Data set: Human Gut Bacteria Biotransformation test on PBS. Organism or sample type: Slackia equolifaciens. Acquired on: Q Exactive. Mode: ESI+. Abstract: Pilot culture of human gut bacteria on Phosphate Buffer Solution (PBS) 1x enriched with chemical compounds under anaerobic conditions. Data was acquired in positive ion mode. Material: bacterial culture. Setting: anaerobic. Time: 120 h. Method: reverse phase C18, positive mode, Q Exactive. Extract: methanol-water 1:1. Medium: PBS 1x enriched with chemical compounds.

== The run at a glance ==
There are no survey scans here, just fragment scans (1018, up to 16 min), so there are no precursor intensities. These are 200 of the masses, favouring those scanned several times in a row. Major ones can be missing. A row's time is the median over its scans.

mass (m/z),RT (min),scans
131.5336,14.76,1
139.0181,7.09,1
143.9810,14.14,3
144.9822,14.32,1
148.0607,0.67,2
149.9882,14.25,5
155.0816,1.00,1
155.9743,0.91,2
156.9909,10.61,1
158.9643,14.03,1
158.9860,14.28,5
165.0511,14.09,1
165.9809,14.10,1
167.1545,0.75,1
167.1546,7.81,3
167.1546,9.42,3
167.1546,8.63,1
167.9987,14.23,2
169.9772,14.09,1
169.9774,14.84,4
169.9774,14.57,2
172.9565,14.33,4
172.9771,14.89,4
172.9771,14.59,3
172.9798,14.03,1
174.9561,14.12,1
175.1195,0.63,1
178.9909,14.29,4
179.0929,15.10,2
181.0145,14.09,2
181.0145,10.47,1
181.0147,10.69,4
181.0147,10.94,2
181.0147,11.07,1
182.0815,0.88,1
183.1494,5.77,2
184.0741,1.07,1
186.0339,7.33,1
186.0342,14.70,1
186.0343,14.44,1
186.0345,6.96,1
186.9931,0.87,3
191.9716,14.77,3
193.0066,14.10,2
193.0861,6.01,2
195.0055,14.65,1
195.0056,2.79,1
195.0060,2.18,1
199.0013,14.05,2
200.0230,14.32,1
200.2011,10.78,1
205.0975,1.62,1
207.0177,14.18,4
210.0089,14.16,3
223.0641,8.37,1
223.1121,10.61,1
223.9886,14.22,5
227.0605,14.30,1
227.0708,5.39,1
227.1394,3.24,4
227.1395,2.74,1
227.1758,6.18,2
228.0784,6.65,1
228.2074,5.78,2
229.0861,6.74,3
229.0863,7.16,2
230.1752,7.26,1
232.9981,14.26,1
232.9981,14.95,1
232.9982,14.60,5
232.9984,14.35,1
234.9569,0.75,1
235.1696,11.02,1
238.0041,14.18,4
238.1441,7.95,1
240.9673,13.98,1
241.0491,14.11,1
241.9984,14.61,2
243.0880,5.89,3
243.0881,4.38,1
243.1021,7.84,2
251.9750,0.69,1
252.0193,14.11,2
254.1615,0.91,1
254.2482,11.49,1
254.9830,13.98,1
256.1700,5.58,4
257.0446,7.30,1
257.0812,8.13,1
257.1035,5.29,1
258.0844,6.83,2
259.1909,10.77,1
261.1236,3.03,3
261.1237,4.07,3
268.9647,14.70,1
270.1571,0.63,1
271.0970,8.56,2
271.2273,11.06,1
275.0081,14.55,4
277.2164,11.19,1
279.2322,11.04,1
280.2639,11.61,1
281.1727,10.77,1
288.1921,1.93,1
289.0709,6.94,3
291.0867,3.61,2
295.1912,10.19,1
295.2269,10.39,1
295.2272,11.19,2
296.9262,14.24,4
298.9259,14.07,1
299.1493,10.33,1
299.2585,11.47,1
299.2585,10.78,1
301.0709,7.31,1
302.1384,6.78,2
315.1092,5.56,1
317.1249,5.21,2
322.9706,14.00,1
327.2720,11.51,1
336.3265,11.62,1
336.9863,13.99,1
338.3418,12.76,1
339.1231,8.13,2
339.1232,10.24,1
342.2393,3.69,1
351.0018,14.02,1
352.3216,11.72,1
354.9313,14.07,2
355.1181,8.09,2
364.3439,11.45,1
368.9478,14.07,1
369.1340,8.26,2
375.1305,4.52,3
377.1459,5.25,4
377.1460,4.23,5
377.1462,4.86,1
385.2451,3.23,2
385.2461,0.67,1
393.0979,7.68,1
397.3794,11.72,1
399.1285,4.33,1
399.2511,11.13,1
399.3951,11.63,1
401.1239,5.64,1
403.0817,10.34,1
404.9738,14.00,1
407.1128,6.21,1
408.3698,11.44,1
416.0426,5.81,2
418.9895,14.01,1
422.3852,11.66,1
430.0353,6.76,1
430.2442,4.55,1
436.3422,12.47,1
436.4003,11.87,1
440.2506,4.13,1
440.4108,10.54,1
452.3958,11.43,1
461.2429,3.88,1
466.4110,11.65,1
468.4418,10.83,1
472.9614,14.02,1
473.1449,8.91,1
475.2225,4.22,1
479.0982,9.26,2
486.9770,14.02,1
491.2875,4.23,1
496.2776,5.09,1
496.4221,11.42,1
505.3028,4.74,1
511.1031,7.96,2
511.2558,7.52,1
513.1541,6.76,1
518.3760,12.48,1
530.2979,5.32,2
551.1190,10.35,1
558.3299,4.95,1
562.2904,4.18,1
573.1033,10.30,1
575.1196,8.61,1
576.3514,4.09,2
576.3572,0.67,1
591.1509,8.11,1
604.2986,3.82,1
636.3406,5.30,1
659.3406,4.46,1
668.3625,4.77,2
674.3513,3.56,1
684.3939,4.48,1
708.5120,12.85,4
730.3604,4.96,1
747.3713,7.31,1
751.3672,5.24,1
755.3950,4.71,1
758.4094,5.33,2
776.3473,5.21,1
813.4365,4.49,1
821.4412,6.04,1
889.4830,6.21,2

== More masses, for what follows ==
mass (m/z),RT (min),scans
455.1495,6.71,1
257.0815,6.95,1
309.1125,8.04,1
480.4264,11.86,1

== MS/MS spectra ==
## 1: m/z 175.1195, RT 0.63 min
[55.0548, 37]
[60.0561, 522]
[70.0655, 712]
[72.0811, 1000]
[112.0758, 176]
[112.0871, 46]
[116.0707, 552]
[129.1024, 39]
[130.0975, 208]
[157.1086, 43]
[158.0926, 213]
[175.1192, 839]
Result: Arginine, C6H14N4O2, [M+H]+, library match (level 2). SMILES N=C(N)NCCCC(N)C(=O)O.
Fragment ions:
- 175.1192: C6H15N4O2+ (precursor)
- 158.0926: C6H12N3O2+ (NH3 lost)
- 157.1086: C6H13N4O+ (H2O lost)
- 130.0975: C5H12N3O+ (CH3NO lost)
- 116.0707: C5H10NO2+ (CH5N3 lost)
- 112.0871: C5H10N3+ (CH5NO2 lost)
- 72.0811: C4H10N+
- 70.0655: C4H8N+

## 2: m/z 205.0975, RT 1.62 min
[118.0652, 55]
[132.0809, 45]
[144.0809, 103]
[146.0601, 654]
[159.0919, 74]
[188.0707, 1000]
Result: Tryptophan, C11H12N2O2, [M+H]+, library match (level 2). SMILES NC(Cc1c[nH]c2ccccc12)C(=O)O The spectrum does not separate it from O=C(O)CNCc1c[nH]c2ccccc12.
Fragment ions:
- 188.0707: C11H10NO2+ (NH3 lost)
- 159.0919: C10H11N2+ (CH2O2 lost)
- 146.0601: C9H8NO+ (C2H5NO lost)
- 144.0809: C10H10N+ (CH3NO2 lost)
- 132.0809: C9H10N+ (C2H3NO2 lost)
- 118.0652: C8H8N+ (C3H5NO2 lost)

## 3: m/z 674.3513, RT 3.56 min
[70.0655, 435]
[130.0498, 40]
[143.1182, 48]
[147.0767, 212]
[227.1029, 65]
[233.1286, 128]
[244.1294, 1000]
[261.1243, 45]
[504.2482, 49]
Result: Tentatively CC(N)C(=O)NC(C(=O)N1CCCC1C(=O)NC(Cc1ccc(O)cc1)C(=O)N1CCCC1C(=O)NC(CCC(N)=O)C(=O)O)C(C)C or a related isomer (C32H47N7O9, [M+H]+).
Fragment ions:
- 504.2482: C29H34N3O5+
- 261.1243: C14H17N2O3+
- 244.1294: C10H18N3O4+
- 233.1286: C13H17N2O2+
- 227.1029: C10H15N2O4+
- 147.0767: C5H11N2O3+
- 143.1182: C7H15N2O+
- 70.0655: C4H8N+

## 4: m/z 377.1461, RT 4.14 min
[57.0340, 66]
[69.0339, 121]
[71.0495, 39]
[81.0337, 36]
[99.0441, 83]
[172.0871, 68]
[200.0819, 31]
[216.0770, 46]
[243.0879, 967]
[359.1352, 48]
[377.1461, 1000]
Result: [M+H]+, C17H20N4O6, Cc1cc2nc3c(O)nc(=O)nc-3n(CC(O)C(O)C(O)CO)c2cc1C, Riboflavin [level 2].
Fragment ions:
- 377.1461: C17H21N4O6+ (precursor)
- 359.1352: C17H19N4O5+ (H2O lost)
- 243.0879: C12H11N4O2+
- 216.0770: C11H10N3O2+
- 200.0819: C11H10N3O+
- 172.0871: C10H10N3+
- 99.0441: C5H7O2+
- 81.0337: C5H5O+
- 71.0495: C4H7O+
- 69.0339: C4H5O+
- 57.0340: C3H5O+

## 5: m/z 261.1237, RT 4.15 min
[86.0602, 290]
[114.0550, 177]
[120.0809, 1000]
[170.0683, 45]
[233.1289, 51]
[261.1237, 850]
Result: [M+H]+ of C14H16N2O3. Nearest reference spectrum cyclo(Phe-4-Hyp), O=C1NC(Cc2ccccc2)C(=O)N2CC(O)CC12; the fit is partial, so an isomer is as likely. The spectrum does not separate it from cyclo(-L-Phe-D-6-Hyp) (O=C1C(Cc2ccccc2)NC(=O)C2(O)CCCN12).
Fragment ions:
- 261.1237: C14H17N2O3+ (precursor)
- 233.1289: C13H17N2O2+ (CO lost)
- 120.0809: C8H10N+
- 114.0550: C5H8NO2+

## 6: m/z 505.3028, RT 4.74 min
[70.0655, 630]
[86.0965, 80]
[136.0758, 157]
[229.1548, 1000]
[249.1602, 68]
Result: Tentatively CCC(C)C(NC(=O)C1CCCN1C(=O)C(NC(=O)C(N)Cc1ccc(O)cc1)C(C)CC)C(=O)O or a related isomer (C26H40N4O6, [M+H]+).
Fragment ions:
- 249.1602: C14H21N2O2+
- 229.1548: C11H21N2O3+
- 136.0758: C8H10NO+
- 86.0965: C5H12N+
- 70.0655: C4H8N+

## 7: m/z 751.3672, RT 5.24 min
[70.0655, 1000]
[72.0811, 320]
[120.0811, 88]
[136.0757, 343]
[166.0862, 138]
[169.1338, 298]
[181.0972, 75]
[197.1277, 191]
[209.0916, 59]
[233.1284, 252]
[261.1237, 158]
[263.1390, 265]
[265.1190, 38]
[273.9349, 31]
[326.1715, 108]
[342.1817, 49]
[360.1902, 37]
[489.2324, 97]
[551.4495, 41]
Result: Tentatively CC(C)C(NC(=O)C1CCCN1C(=O)C(N)Cc1ccc(O)cc1)C(=O)NC(CCC(=O)O)C(=O)N1CCCC1C(=O)NC(Cc1ccccc1)C(=O)O or a related isomer (C38H50N6O10, [M+H]+). Likely class: Carboxylic acids and derivatives.
Fragment ions:
- 342.1817: C19H24N3O3+
- 326.1715: C15H24N3O5+
- 263.1390: C14H19N2O3+
- 261.1237: C14H17N2O3+
- 233.1284: C13H17N2O2+
- 209.0916: C10H13N2O3+
- 181.0972: C9H13N2O2+
- 169.1338: C9H17N2O+
- 166.0862: C9H12NO2+
- 136.0757: C8H10NO+
- 120.0811: C8H10N+
- 72.0811: C4H10N+
- 70.0655: C4H8N+

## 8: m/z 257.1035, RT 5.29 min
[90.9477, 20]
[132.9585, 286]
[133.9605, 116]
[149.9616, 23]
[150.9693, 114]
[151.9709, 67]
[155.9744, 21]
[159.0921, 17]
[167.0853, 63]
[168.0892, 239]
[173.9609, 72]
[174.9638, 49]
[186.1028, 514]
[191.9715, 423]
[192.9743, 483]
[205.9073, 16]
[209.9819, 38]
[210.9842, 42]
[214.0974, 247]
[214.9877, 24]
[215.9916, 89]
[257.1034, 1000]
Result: Likely Lumiflavin, Cc1cc2nc3c(O)nc(=O)nc-3n(C)c2cc1C (C13H12N4O2, [M+H]+).

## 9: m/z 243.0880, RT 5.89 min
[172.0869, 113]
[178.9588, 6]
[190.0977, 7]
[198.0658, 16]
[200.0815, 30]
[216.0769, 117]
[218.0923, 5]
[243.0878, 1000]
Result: Level 2: lumichrome | C12H10N4O2 | [M+H]+ | Cc1cc2nc3nc(O)nc(O)c3nc2cc1C Stereochemistry is not determined.
Fragment ions:
- 243.0878: C12H11N4O2+ (precursor)
- 216.0769: C11H10N3O2+ (HCN lost)
- 200.0815: C11H10N3O+ (HNCO lost)
- 198.0658: C11H8N3O+ (CH3NO lost)
- 172.0869: C10H10N3+ (C2HNO2 lost)

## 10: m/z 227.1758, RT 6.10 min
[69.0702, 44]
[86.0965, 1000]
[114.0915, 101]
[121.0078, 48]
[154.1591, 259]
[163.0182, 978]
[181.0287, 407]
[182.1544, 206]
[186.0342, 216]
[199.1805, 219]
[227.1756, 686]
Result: Tentatively Cyclo(L-leucyl-leucyl), CC(C)CC1NC(=O)C(CC(C)C)NC1=O or a related isomer (C12H22N2O2, [M+H]+).
Fragment ions:
- 227.1756: C12H23N2O2+ (precursor)
- 199.1805: C11H23N2O+ (CO lost)
- 182.1544: C11H20NO+ (CH3NO lost)
- 154.1591: C10H20N+ (C2H3NO2 lost)
- 114.0915: C6H12NO+
- 86.0965: C5H12N+
- 69.0702: C5H9+

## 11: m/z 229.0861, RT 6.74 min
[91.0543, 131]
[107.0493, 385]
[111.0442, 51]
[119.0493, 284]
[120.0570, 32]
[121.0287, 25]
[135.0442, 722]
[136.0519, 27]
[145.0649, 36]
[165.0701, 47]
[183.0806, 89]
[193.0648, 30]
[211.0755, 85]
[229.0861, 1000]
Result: Likely O=C1C=C(C=Cc2ccc(O)cc2)C=C(O)C1 (C14H12O3, [M+H]+).
Structure candidates for C14H12O3 [M+H]+, most likely first:
- O=C1C=C(C=Cc2ccc(O)cc2)C=C(O)C1 0.75
- other 0.25
Fragment ions:
- 229.0861: C14H13O3+ (precursor)
- 211.0755: C14H11O2+ (H2O lost)
- 193.0648: C14H9O+ (2 H2O lost)
- 183.0806: C13H11O+ (CH2O2 lost)
- 165.0701: C13H9+ (CH2O2 + H2O lost)
- 145.0649: C10H9O+ (C4H4O2 lost)
- 135.0442: C8H7O2+ (C6H6O lost)
- 119.0493: C8H7O+
- 111.0442: C6H7O2+
- 107.0493: C7H7O+
- 91.0543: C7H7+ benzyl/tropylium

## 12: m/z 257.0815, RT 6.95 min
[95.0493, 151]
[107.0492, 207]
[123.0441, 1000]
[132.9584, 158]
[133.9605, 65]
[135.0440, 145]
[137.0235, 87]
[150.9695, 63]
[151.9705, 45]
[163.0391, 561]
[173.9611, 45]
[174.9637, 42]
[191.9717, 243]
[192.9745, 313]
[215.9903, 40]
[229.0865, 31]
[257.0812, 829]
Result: Tentatively Dihydrodaidzein, O=C1c2ccc(O)cc2OCC1c1ccc(O)cc1 (C15H12O4, [M+H]+). Likely class: Isoflavonoids.
Structure candidates for C15H12O4 [M+H]+, most likely first:
- Dihydrodaidzein, O=C1c2ccc(O)cc2OCC1c1ccc(O)cc1 0.53
- 5-hydroxy-3-(4-hydroxyphenyl)-2,3-dihydrochromen-4-one, O=C1c2c(O)cccc2OCC1c1ccc(O)cc1 0.05
- other 0.42
Fragment ions:
- 257.0812: C15H13O4+ (precursor)
- 163.0391: C9H7O3+ (C6H6O lost)
- 137.0235: C7H5O3+
- 135.0440: C8H7O2+
- 123.0441: C7H7O2+
- 107.0492: C7H7O+
- 95.0493: C6H7O+

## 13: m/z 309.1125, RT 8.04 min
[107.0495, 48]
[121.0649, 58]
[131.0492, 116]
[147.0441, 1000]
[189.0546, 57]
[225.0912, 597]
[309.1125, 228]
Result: Bisdemethoxycurcumin, C19H16O4, [M+H]+, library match (level 2). SMILES O=C(C=Cc1ccc(O)cc1)CC(=O)C=Cc1ccc(O)cc1 The isomer 5-hydroxy-1,7-bis(4-hydroxyphenyl)hepta-1,4,6-trien-3-one (O=C(C=Cc1ccc(O)cc1)C=C(O)C=Cc1ccc(O)cc1) fits about as well.
Fragment ions:
- 309.1125: C19H17O4+ (precursor)
- 225.0912: C15H13O2+ (C4H4O2 lost)
- 189.0546: C11H9O3+
- 147.0441: C9H7O2+
- 131.0492: C9H7O+
- 121.0649: C8H9O+
- 107.0495: C7H7O+

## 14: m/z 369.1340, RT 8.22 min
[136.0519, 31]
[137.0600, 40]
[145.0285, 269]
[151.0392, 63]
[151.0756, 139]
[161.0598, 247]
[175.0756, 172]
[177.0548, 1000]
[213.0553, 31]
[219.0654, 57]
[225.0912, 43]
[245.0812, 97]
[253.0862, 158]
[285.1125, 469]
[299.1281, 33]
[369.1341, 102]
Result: Neutral formula C21H20O6 ([M+H]+); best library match curcumin, SMILES COc1cc(C=CC(=O)CC(=O)C=Cc2ccc(O)c(OC)c2)ccc1O. Could also be COc1ccc(C=CC(=O)CC(=O)C=Cc2cccc(O)c2OC)cc1O.
Fragment ions:
- 369.1341: C21H21O6+ (precursor)
- 299.1281: C18H19O4+ (C3H2O2 lost)
- 285.1125: C17H17O4+ (C4H4O2 lost)
- 253.0862: C16H13O3+
- 245.0812: C14H13O4+
- 225.0912: C15H13O2+
- 219.0654: C12H11O4+
- 213.0553: C13H9O3+
- 177.0548: C10H9O3+
- 175.0756: C11H11O2+
- 161.0598: C10H9O2+
- 151.0756: C9H11O2+
- 151.0392: C8H7O3+
- 145.0285: C9H5O2+
- 137.0600: C8H9O2+

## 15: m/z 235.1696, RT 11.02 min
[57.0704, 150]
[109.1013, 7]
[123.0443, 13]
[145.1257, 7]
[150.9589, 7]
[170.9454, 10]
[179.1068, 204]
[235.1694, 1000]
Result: Likely 3,5-Ditert-butyl-4-hydroxybenzaldehyde, CC(C)(C)c1cc(C=O)cc(C(C)(C)C)c1O (C15H22O2, [M+H]+).
Structure candidates for C15H22O2 [M+H]+, most likely first:
- 3,5-Ditert-butyl-4-hydroxybenzaldehyde, CC(C)(C)c1cc(C=O)cc(C(C)(C)C)c1O 0.88
- 3,5-Di-tert-butylsalicylaldehyde, CC(C)(C)c1cc(C=O)c(O)c(C(C)(C)C)c1 0.06
- other 0.06
Fragment ions:
- 235.1694: C15H23O2+ (precursor)
- 179.1068: C11H15O2+ (C4H8 lost)
- 123.0443: C7H7O2+
- 57.0704: C4H9+

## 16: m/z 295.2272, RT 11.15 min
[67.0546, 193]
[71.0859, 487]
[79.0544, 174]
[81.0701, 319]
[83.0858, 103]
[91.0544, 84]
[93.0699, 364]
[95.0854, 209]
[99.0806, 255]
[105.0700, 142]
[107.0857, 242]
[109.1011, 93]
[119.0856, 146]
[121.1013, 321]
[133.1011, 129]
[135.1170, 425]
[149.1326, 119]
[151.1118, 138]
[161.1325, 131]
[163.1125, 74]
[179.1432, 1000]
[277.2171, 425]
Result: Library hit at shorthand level: FA 18:3;O | C18H30O3 | [M+H]+.
Fragment ions:
- 277.2171: C18H29O2+ (H2O lost)
- 179.1432: C12H19O+
- 163.1125: C11H15O+
- 161.1325: C12H17+
- 151.1118: C10H15O+
- 149.1326: C11H17+
- 135.1170: C10H15+
- 133.1011: C10H13+
- 121.1013: C9H13+
- 119.0856: C9H11+
- 109.1011: C8H13+
- 107.0857: C8H11+
- 105.0700: C8H9+
- 99.0806: C6H11O+
- 95.0854: C7H11+
- 93.0699: C7H9+
- 91.0544: C7H7+
- 83.0858: C6H11+
- 81.0701: C6H9+
- 79.0544: C6H7+
- 71.0859: C5H11+
- 67.0546: C5H7+

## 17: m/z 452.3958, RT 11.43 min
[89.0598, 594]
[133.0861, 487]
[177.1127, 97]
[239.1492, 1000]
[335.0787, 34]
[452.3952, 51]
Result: [M+NH4]+ of C24H50O6; probably CCCCCCCCCCCCCCOCCOCCOCCOCCOCCO or a near isomer. Likely class: Organooxygen compounds.
Fragment ions:
- 452.3952: C24H54NO6+ (precursor)
- 239.1492: C10H23O6+

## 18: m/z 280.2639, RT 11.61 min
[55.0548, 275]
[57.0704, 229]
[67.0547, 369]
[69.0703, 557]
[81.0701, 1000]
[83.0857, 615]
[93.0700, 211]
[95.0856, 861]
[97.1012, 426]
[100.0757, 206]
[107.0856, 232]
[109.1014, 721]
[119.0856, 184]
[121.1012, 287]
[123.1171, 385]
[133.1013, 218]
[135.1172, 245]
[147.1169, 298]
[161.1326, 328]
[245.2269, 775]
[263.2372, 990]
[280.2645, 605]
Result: A weak lead: FA 18:2 amide, C18H33NO, [M+H]+.
Fragment ions:
- 280.2645: C18H34NO+ (precursor)
- 263.2372: C18H31O+ (NH3 lost)
- 245.2269: C18H29+ (H2O + NH3 lost)
- 147.1169: C11H15+
- 135.1172: C10H15+
- 133.1013: C10H13+
- 123.1171: C9H15+
- 121.1012: C9H13+
- 119.0856: C9H11+
- 109.1014: C8H13+
- 107.0856: C8H11+
- 100.0757: C5H10NO+
- 97.1012: C7H13+
- 95.0856: C7H11+
- 93.0700: C7H9+
- 83.0857: C6H11+
- 81.0701: C6H9+
- 69.0703: C5H9+
- 67.0547: C5H7+
- 57.0704: C4H9+
- 55.0548: C4H7+

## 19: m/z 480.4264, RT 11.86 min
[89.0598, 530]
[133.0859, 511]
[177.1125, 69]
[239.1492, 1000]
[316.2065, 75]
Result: Tentatively 2-[2-[2-[2-(2-hexadecoxyethoxy)ethoxy]ethoxy]ethoxy]ethanol, CCCCCCCCCCCCCCCCOCCOCCOCCOCCOCCO or a related isomer (C26H54O6, [M+NH4]+).
Fragment ions:
- 239.1492: C10H23O6+

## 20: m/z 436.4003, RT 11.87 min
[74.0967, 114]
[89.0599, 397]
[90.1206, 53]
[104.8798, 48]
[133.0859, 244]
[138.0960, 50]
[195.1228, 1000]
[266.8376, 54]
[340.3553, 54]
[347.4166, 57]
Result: Tentatively 2-[2-[2-(2-hexadecoxyethoxy)ethoxy]ethoxy]ethanol, CCCCCCCCCCCCCCCCOCCOCCOCCOCCO or a related isomer (C24H50O5, [M+NH4]+).
Fragment ions:
- 195.1228: C8H19O5+

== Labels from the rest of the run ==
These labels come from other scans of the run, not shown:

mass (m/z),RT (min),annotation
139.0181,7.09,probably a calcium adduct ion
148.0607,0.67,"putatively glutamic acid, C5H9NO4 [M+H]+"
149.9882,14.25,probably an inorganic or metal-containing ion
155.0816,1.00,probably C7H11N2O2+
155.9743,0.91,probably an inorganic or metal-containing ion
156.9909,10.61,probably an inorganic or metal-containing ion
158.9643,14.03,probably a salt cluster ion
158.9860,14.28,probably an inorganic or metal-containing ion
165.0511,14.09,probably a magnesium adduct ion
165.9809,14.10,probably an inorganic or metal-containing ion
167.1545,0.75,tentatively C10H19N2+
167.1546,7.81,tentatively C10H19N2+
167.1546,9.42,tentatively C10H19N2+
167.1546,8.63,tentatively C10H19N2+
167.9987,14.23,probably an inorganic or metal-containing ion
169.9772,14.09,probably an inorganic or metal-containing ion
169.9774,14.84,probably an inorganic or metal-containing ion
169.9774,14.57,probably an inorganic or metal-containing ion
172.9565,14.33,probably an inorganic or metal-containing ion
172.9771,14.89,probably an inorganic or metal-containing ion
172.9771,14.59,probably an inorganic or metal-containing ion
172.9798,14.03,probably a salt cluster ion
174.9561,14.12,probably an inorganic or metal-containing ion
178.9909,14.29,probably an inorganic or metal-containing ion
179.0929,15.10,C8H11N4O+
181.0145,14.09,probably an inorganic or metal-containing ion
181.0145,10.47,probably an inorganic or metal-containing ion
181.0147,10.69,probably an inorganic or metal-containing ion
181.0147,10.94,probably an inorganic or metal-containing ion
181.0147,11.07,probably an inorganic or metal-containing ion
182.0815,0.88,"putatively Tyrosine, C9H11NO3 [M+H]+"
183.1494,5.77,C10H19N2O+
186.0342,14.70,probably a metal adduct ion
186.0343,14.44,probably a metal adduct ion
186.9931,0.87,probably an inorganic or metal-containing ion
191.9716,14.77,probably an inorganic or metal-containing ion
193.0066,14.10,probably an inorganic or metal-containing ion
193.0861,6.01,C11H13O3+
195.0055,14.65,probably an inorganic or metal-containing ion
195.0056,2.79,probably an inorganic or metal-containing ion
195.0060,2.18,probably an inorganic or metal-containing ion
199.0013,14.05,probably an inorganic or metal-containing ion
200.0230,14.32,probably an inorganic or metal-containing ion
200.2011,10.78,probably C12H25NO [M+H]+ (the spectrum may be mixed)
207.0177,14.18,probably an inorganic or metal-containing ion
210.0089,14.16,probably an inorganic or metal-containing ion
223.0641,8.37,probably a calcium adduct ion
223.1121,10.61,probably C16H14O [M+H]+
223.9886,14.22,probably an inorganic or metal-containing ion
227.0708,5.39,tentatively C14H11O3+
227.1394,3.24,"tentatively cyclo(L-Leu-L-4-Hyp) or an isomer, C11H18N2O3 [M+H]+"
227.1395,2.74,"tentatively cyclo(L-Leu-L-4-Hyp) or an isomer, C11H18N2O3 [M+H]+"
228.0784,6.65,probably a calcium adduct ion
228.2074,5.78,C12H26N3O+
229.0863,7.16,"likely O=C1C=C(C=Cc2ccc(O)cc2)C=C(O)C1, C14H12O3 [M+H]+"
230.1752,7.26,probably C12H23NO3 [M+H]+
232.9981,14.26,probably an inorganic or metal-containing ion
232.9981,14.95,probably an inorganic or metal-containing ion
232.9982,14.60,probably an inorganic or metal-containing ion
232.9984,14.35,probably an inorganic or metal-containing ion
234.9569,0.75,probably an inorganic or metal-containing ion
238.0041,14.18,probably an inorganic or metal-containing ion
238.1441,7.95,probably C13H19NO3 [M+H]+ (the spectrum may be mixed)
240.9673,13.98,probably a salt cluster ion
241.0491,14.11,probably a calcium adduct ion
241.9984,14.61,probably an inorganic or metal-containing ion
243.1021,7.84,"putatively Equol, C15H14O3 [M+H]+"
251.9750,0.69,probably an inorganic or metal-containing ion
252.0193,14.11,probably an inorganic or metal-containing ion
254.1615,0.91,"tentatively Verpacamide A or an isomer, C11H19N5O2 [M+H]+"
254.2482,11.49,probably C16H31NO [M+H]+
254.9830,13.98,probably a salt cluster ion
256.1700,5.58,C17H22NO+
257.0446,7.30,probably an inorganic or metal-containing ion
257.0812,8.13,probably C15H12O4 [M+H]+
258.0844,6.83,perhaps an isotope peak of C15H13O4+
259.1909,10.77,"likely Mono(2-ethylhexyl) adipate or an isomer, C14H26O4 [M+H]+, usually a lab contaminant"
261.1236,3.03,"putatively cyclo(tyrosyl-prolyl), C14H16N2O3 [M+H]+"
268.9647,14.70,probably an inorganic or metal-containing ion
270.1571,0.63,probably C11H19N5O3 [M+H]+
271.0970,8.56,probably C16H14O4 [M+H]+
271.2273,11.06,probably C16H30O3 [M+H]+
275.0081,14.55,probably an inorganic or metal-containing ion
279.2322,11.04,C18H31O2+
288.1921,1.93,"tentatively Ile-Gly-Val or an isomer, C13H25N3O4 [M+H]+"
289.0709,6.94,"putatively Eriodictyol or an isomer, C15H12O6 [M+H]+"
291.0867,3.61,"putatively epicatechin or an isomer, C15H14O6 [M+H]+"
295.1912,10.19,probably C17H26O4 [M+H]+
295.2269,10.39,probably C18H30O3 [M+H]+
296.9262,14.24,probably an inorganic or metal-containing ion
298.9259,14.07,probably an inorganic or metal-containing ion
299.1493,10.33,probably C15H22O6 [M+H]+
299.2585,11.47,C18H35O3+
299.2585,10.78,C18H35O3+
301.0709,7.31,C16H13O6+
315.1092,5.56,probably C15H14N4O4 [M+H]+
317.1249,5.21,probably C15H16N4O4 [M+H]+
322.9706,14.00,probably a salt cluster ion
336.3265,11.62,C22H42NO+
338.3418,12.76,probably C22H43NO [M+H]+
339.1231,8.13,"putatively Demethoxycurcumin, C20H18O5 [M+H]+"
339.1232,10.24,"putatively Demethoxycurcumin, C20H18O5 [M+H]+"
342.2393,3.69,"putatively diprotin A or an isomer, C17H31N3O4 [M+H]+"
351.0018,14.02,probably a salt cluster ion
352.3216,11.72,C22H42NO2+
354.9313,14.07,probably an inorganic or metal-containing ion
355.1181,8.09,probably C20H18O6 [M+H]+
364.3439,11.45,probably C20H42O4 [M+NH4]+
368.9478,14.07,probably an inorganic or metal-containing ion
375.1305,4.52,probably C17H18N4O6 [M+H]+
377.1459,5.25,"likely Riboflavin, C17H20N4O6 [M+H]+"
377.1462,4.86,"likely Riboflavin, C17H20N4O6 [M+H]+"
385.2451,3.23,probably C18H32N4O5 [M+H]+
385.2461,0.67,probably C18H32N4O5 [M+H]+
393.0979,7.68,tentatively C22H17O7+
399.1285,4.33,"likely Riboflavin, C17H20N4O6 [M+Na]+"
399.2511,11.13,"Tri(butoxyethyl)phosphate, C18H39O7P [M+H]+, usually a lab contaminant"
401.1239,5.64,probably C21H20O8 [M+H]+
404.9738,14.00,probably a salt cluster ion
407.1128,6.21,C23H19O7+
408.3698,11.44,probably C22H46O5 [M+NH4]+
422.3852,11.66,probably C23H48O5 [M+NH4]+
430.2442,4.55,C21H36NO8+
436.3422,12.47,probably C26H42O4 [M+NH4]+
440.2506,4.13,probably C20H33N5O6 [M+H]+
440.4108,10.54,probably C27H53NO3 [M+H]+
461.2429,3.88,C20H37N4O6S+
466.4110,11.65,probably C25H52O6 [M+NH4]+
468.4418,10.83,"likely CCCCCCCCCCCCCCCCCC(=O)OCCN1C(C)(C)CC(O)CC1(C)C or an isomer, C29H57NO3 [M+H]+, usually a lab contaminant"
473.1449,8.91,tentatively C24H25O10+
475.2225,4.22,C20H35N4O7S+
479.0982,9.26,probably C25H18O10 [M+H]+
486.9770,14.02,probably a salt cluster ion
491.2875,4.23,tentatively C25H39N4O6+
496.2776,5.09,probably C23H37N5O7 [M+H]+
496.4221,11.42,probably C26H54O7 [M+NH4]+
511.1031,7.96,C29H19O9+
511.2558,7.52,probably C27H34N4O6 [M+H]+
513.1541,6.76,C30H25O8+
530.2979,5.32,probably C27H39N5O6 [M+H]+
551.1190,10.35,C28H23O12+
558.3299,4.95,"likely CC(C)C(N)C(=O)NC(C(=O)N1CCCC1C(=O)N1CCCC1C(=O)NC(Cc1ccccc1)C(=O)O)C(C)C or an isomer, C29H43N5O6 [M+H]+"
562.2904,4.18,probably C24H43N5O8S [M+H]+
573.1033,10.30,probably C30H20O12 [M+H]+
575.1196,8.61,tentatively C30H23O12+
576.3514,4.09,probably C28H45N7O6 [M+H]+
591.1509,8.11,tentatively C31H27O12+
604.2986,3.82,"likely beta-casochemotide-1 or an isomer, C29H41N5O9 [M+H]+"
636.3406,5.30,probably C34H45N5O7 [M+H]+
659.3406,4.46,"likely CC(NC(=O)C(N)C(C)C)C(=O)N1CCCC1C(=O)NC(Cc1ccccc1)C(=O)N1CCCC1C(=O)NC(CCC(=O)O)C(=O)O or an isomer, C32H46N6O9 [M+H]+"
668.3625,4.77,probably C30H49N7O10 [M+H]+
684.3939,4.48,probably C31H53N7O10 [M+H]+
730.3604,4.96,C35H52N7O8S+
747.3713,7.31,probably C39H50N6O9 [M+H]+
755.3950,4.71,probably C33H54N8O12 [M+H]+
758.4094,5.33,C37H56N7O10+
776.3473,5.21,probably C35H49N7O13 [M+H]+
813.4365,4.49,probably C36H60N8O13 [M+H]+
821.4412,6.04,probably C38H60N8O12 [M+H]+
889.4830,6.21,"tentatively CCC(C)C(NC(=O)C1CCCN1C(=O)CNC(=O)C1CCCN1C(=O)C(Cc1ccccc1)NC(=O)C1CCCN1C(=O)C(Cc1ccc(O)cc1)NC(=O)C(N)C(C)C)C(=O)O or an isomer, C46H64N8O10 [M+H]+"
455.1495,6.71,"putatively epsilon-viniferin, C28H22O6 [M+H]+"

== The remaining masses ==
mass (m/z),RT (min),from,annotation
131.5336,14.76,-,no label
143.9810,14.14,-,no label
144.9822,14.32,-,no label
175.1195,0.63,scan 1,"putatively Arginine, C6H14N4O2 [M+H]+"
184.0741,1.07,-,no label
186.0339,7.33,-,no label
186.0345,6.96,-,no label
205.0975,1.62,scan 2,"putatively Tryptophan or an isomer, C11H12N2O2 [M+H]+"
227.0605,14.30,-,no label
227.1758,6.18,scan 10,"tentatively Cyclo(L-leucyl-leucyl) or an isomer, C12H22N2O2 [M+H]+"
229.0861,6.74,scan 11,"likely O=C1C=C(C=Cc2ccc(O)cc2)C=C(O)C1, C14H12O3 [M+H]+"
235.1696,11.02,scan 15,"likely 3,5-Ditert-butyl-4-hydroxybenzaldehyde, C15H22O2 [M+H]+, usually a lab contaminant"
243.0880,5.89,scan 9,"putatively lumichrome, C12H10N4O2 [M+H]+"
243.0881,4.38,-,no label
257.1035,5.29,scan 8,"likely Lumiflavin, C13H12N4O2 [M+H]+"
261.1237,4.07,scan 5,"tentatively cyclo(Phe-4-Hyp) or an isomer, C14H16N2O3 [M+H]+"
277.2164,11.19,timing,probably [M+H-H2O]+ of the molecule that gives 295.2272 (putatively FA 18:3;O)
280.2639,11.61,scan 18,"tentatively FA 18:2 amide, C18H33NO [M+H]+"
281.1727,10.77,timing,"probably [M+Na]+ of the molecule that gives 259.1909 (likely Mono(2-ethylhexyl) adipate or an isomer), usually a lab contaminant"
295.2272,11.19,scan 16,"putatively FA 18:3;O, C18H30O3 [M+H]+"
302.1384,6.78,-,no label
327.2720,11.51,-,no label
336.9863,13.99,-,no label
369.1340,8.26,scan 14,"putatively curcumin or an isomer, C21H20O6 [M+H]+"
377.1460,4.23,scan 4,"putatively Riboflavin, C17H20N4O6 [M+H]+"
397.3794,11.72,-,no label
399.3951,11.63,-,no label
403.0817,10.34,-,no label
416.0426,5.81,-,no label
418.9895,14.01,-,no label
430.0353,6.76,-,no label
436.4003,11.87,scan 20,"tentatively 2-[2-[2-(2-hexadecoxyethoxy)ethoxy]ethoxy]ethanol or an isomer, C24H50O5 [M+NH4]+, usually a lab contaminant"
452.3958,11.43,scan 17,"likely CCCCCCCCCCCCCCOCCOCCOCCOCCOCCO or an isomer, C24H50O6 [M+NH4]+, usually a lab contaminant"
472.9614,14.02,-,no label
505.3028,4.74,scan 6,"tentatively CCC(C)C(NC(=O)C1CCCN1C(=O)C(NC(=O)C(N)Cc1ccc(O)cc1)C(C)CC)C(=O)O or an isomer, C26H40N4O6 [M+H]+"
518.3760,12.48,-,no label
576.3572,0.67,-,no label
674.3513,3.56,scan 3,"tentatively CC(N)C(=O)NC(C(=O)N1CCCC1C(=O)NC(Cc1ccc(O)cc1)C(=O)N1CCCC1C(=O)NC(CCC(N)=O)C(=O)O)C(C)C or an isomer, C32H47N7O9 [M+H]+"
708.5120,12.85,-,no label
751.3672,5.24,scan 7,"tentatively CC(C)C(NC(=O)C1CCCN1C(=O)C(N)Cc1ccc(O)cc1)C(=O)NC(CCC(=O)O)C(=O)N1CCCC1C(=O)NC(Cc1ccccc1)C(=O)O or an isomer, C38H50N6O10 [M+H]+"
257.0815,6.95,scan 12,"tentatively Dihydrodaidzein, C15H12O4 [M+H]+"
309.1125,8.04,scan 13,"putatively Bisdemethoxycurcumin or an isomer, C19H16O4 [M+H]+"
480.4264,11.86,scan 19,"tentatively 2-[2-[2-[2-(2-hexadecoxyethoxy)ethoxy]ethoxy]ethoxy]ethanol or an isomer, C26H54O6 [M+NH4]+, usually a lab contaminant"

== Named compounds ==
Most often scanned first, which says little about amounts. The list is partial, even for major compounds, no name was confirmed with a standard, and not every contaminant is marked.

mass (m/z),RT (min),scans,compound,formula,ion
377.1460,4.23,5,putatively Riboflavin,C17H20N4O6,[M+H]+
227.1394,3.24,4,tentatively cyclo(L-Leu-L-4-Hyp) or an isomer,C11H18N2O3,[M+H]+
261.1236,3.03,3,putatively cyclo(tyrosyl-prolyl),C14H16N2O3,[M+H]+
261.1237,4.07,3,tentatively cyclo(Phe-4-Hyp) or an isomer,C14H16N2O3,[M+H]+
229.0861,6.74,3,likely O=C1C=C(C=Cc2ccc(O)cc2)C=C(O)C1,C14H12O3,[M+H]+
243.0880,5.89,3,putatively lumichrome,C12H10N4O2,[M+H]+
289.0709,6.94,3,putatively Eriodictyol or an isomer,C15H12O6,[M+H]+
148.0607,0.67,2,putatively glutamic acid,C5H9NO4,[M+H]+
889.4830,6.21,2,tentatively CCC(C)C(NC(=O)C1CCCN1C(=O)CNC(=O)C1CCCN1C(=O)C(Cc1ccccc1)NC(=O)C1CCCN1C(=O)C(Cc1ccc(O)cc1)NC(=O)C(N)C(C)C)C(=O)O or an isomer,C46H64N8O10,[M+H]+
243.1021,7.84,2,putatively Equol,C15H14O3,[M+H]+
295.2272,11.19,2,putatively FA 18:3;O,C18H30O3,[M+H]+
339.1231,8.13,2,putatively Demethoxycurcumin,C20H18O5,[M+H]+
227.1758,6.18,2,tentatively Cyclo(L-leucyl-leucyl) or an isomer,C12H22N2O2,[M+H]+
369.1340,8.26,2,putatively curcumin or an isomer,C21H20O6,[M+H]+
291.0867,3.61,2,putatively epicatechin or an isomer,C15H14O6,[M+H]+
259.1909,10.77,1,"likely Mono(2-ethylhexyl) adipate or an isomer, usually a lab contaminant",C14H26O4,[M+H]+
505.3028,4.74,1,tentatively CCC(C)C(NC(=O)C1CCCN1C(=O)C(NC(=O)C(N)Cc1ccc(O)cc1)C(C)CC)C(=O)O or an isomer,C26H40N4O6,[M+H]+
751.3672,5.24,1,tentatively CC(C)C(NC(=O)C1CCCN1C(=O)C(N)Cc1ccc(O)cc1)C(=O)NC(CCC(=O)O)C(=O)N1CCCC1C(=O)NC(Cc1ccccc1)C(=O)O or an isomer,C38H50N6O10,[M+H]+
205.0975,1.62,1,putatively Tryptophan or an isomer,C11H12N2O2,[M+H]+
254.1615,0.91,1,tentatively Verpacamide A or an isomer,C11H19N5O2,[M+H]+
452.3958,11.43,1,"likely CCCCCCCCCCCCCCOCCOCCOCCOCCOCCO or an isomer, usually a lab contaminant",C24H50O6,[M+NH4]+
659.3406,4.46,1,likely CC(NC(=O)C(N)C(C)C)C(=O)N1CCCC1C(=O)NC(Cc1ccccc1)C(=O)N1CCCC1C(=O)NC(CCC(=O)O)C(=O)O or an isomer,C32H46N6O9,[M+H]+
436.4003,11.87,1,"tentatively 2-[2-[2-(2-hexadecoxyethoxy)ethoxy]ethoxy]ethanol or an isomer, usually a lab contaminant",C24H50O5,[M+NH4]+
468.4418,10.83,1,"likely CCCCCCCCCCCCCCCCCC(=O)OCCN1C(C)(C)CC(O)CC1(C)C or an isomer, usually a lab contaminant",C29H57NO3,[M+H]+
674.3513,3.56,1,tentatively CC(N)C(=O)NC(C(=O)N1CCCC1C(=O)NC(Cc1ccc(O)cc1)C(=O)N1CCCC1C(=O)NC(CCC(N)=O)C(=O)O)C(C)C or an isomer,C32H47N7O9,[M+H]+
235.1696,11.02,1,"likely 3,5-Ditert-butyl-4-hydroxybenzaldehyde, usually a lab contaminant",C15H22O2,[M+H]+
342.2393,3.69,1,putatively diprotin A or an isomer,C17H31N3O4,[M+H]+
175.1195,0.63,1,putatively Arginine,C6H14N4O2,[M+H]+
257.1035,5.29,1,likely Lumiflavin,C13H12N4O2,[M+H]+
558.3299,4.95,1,likely CC(C)C(N)C(=O)NC(C(=O)N1CCCC1C(=O)N1CCCC1C(=O)NC(Cc1ccccc1)C(=O)O)C(C)C or an isomer,C29H43N5O6,[M+H]+
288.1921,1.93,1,tentatively Ile-Gly-Val or an isomer,C13H25N3O4,[M+H]+
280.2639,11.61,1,tentatively FA 18:2 amide,C18H33NO,[M+H]+
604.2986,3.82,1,likely beta-casochemotide-1 or an isomer,C29H41N5O9,[M+H]+
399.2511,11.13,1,"Tri(butoxyethyl)phosphate, usually a lab contaminant",C18H39O7P,[M+H]+
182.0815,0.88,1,putatively Tyrosine,C9H11NO3,[M+H]+
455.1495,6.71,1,putatively epsilon-viniferin,C28H22O6,[M+H]+
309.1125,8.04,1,putatively Bisdemethoxycurcumin or an isomer,C19H16O4,[M+H]+
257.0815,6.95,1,tentatively Dihydrodaidzein,C15H12O4,[M+H]+
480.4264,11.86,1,"tentatively 2-[2-[2-[2-(2-hexadecoxyethoxy)ethoxy]ethoxy]ethoxy]ethanol or an isomer, usually a lab contaminant",C26H54O6,[M+NH4]+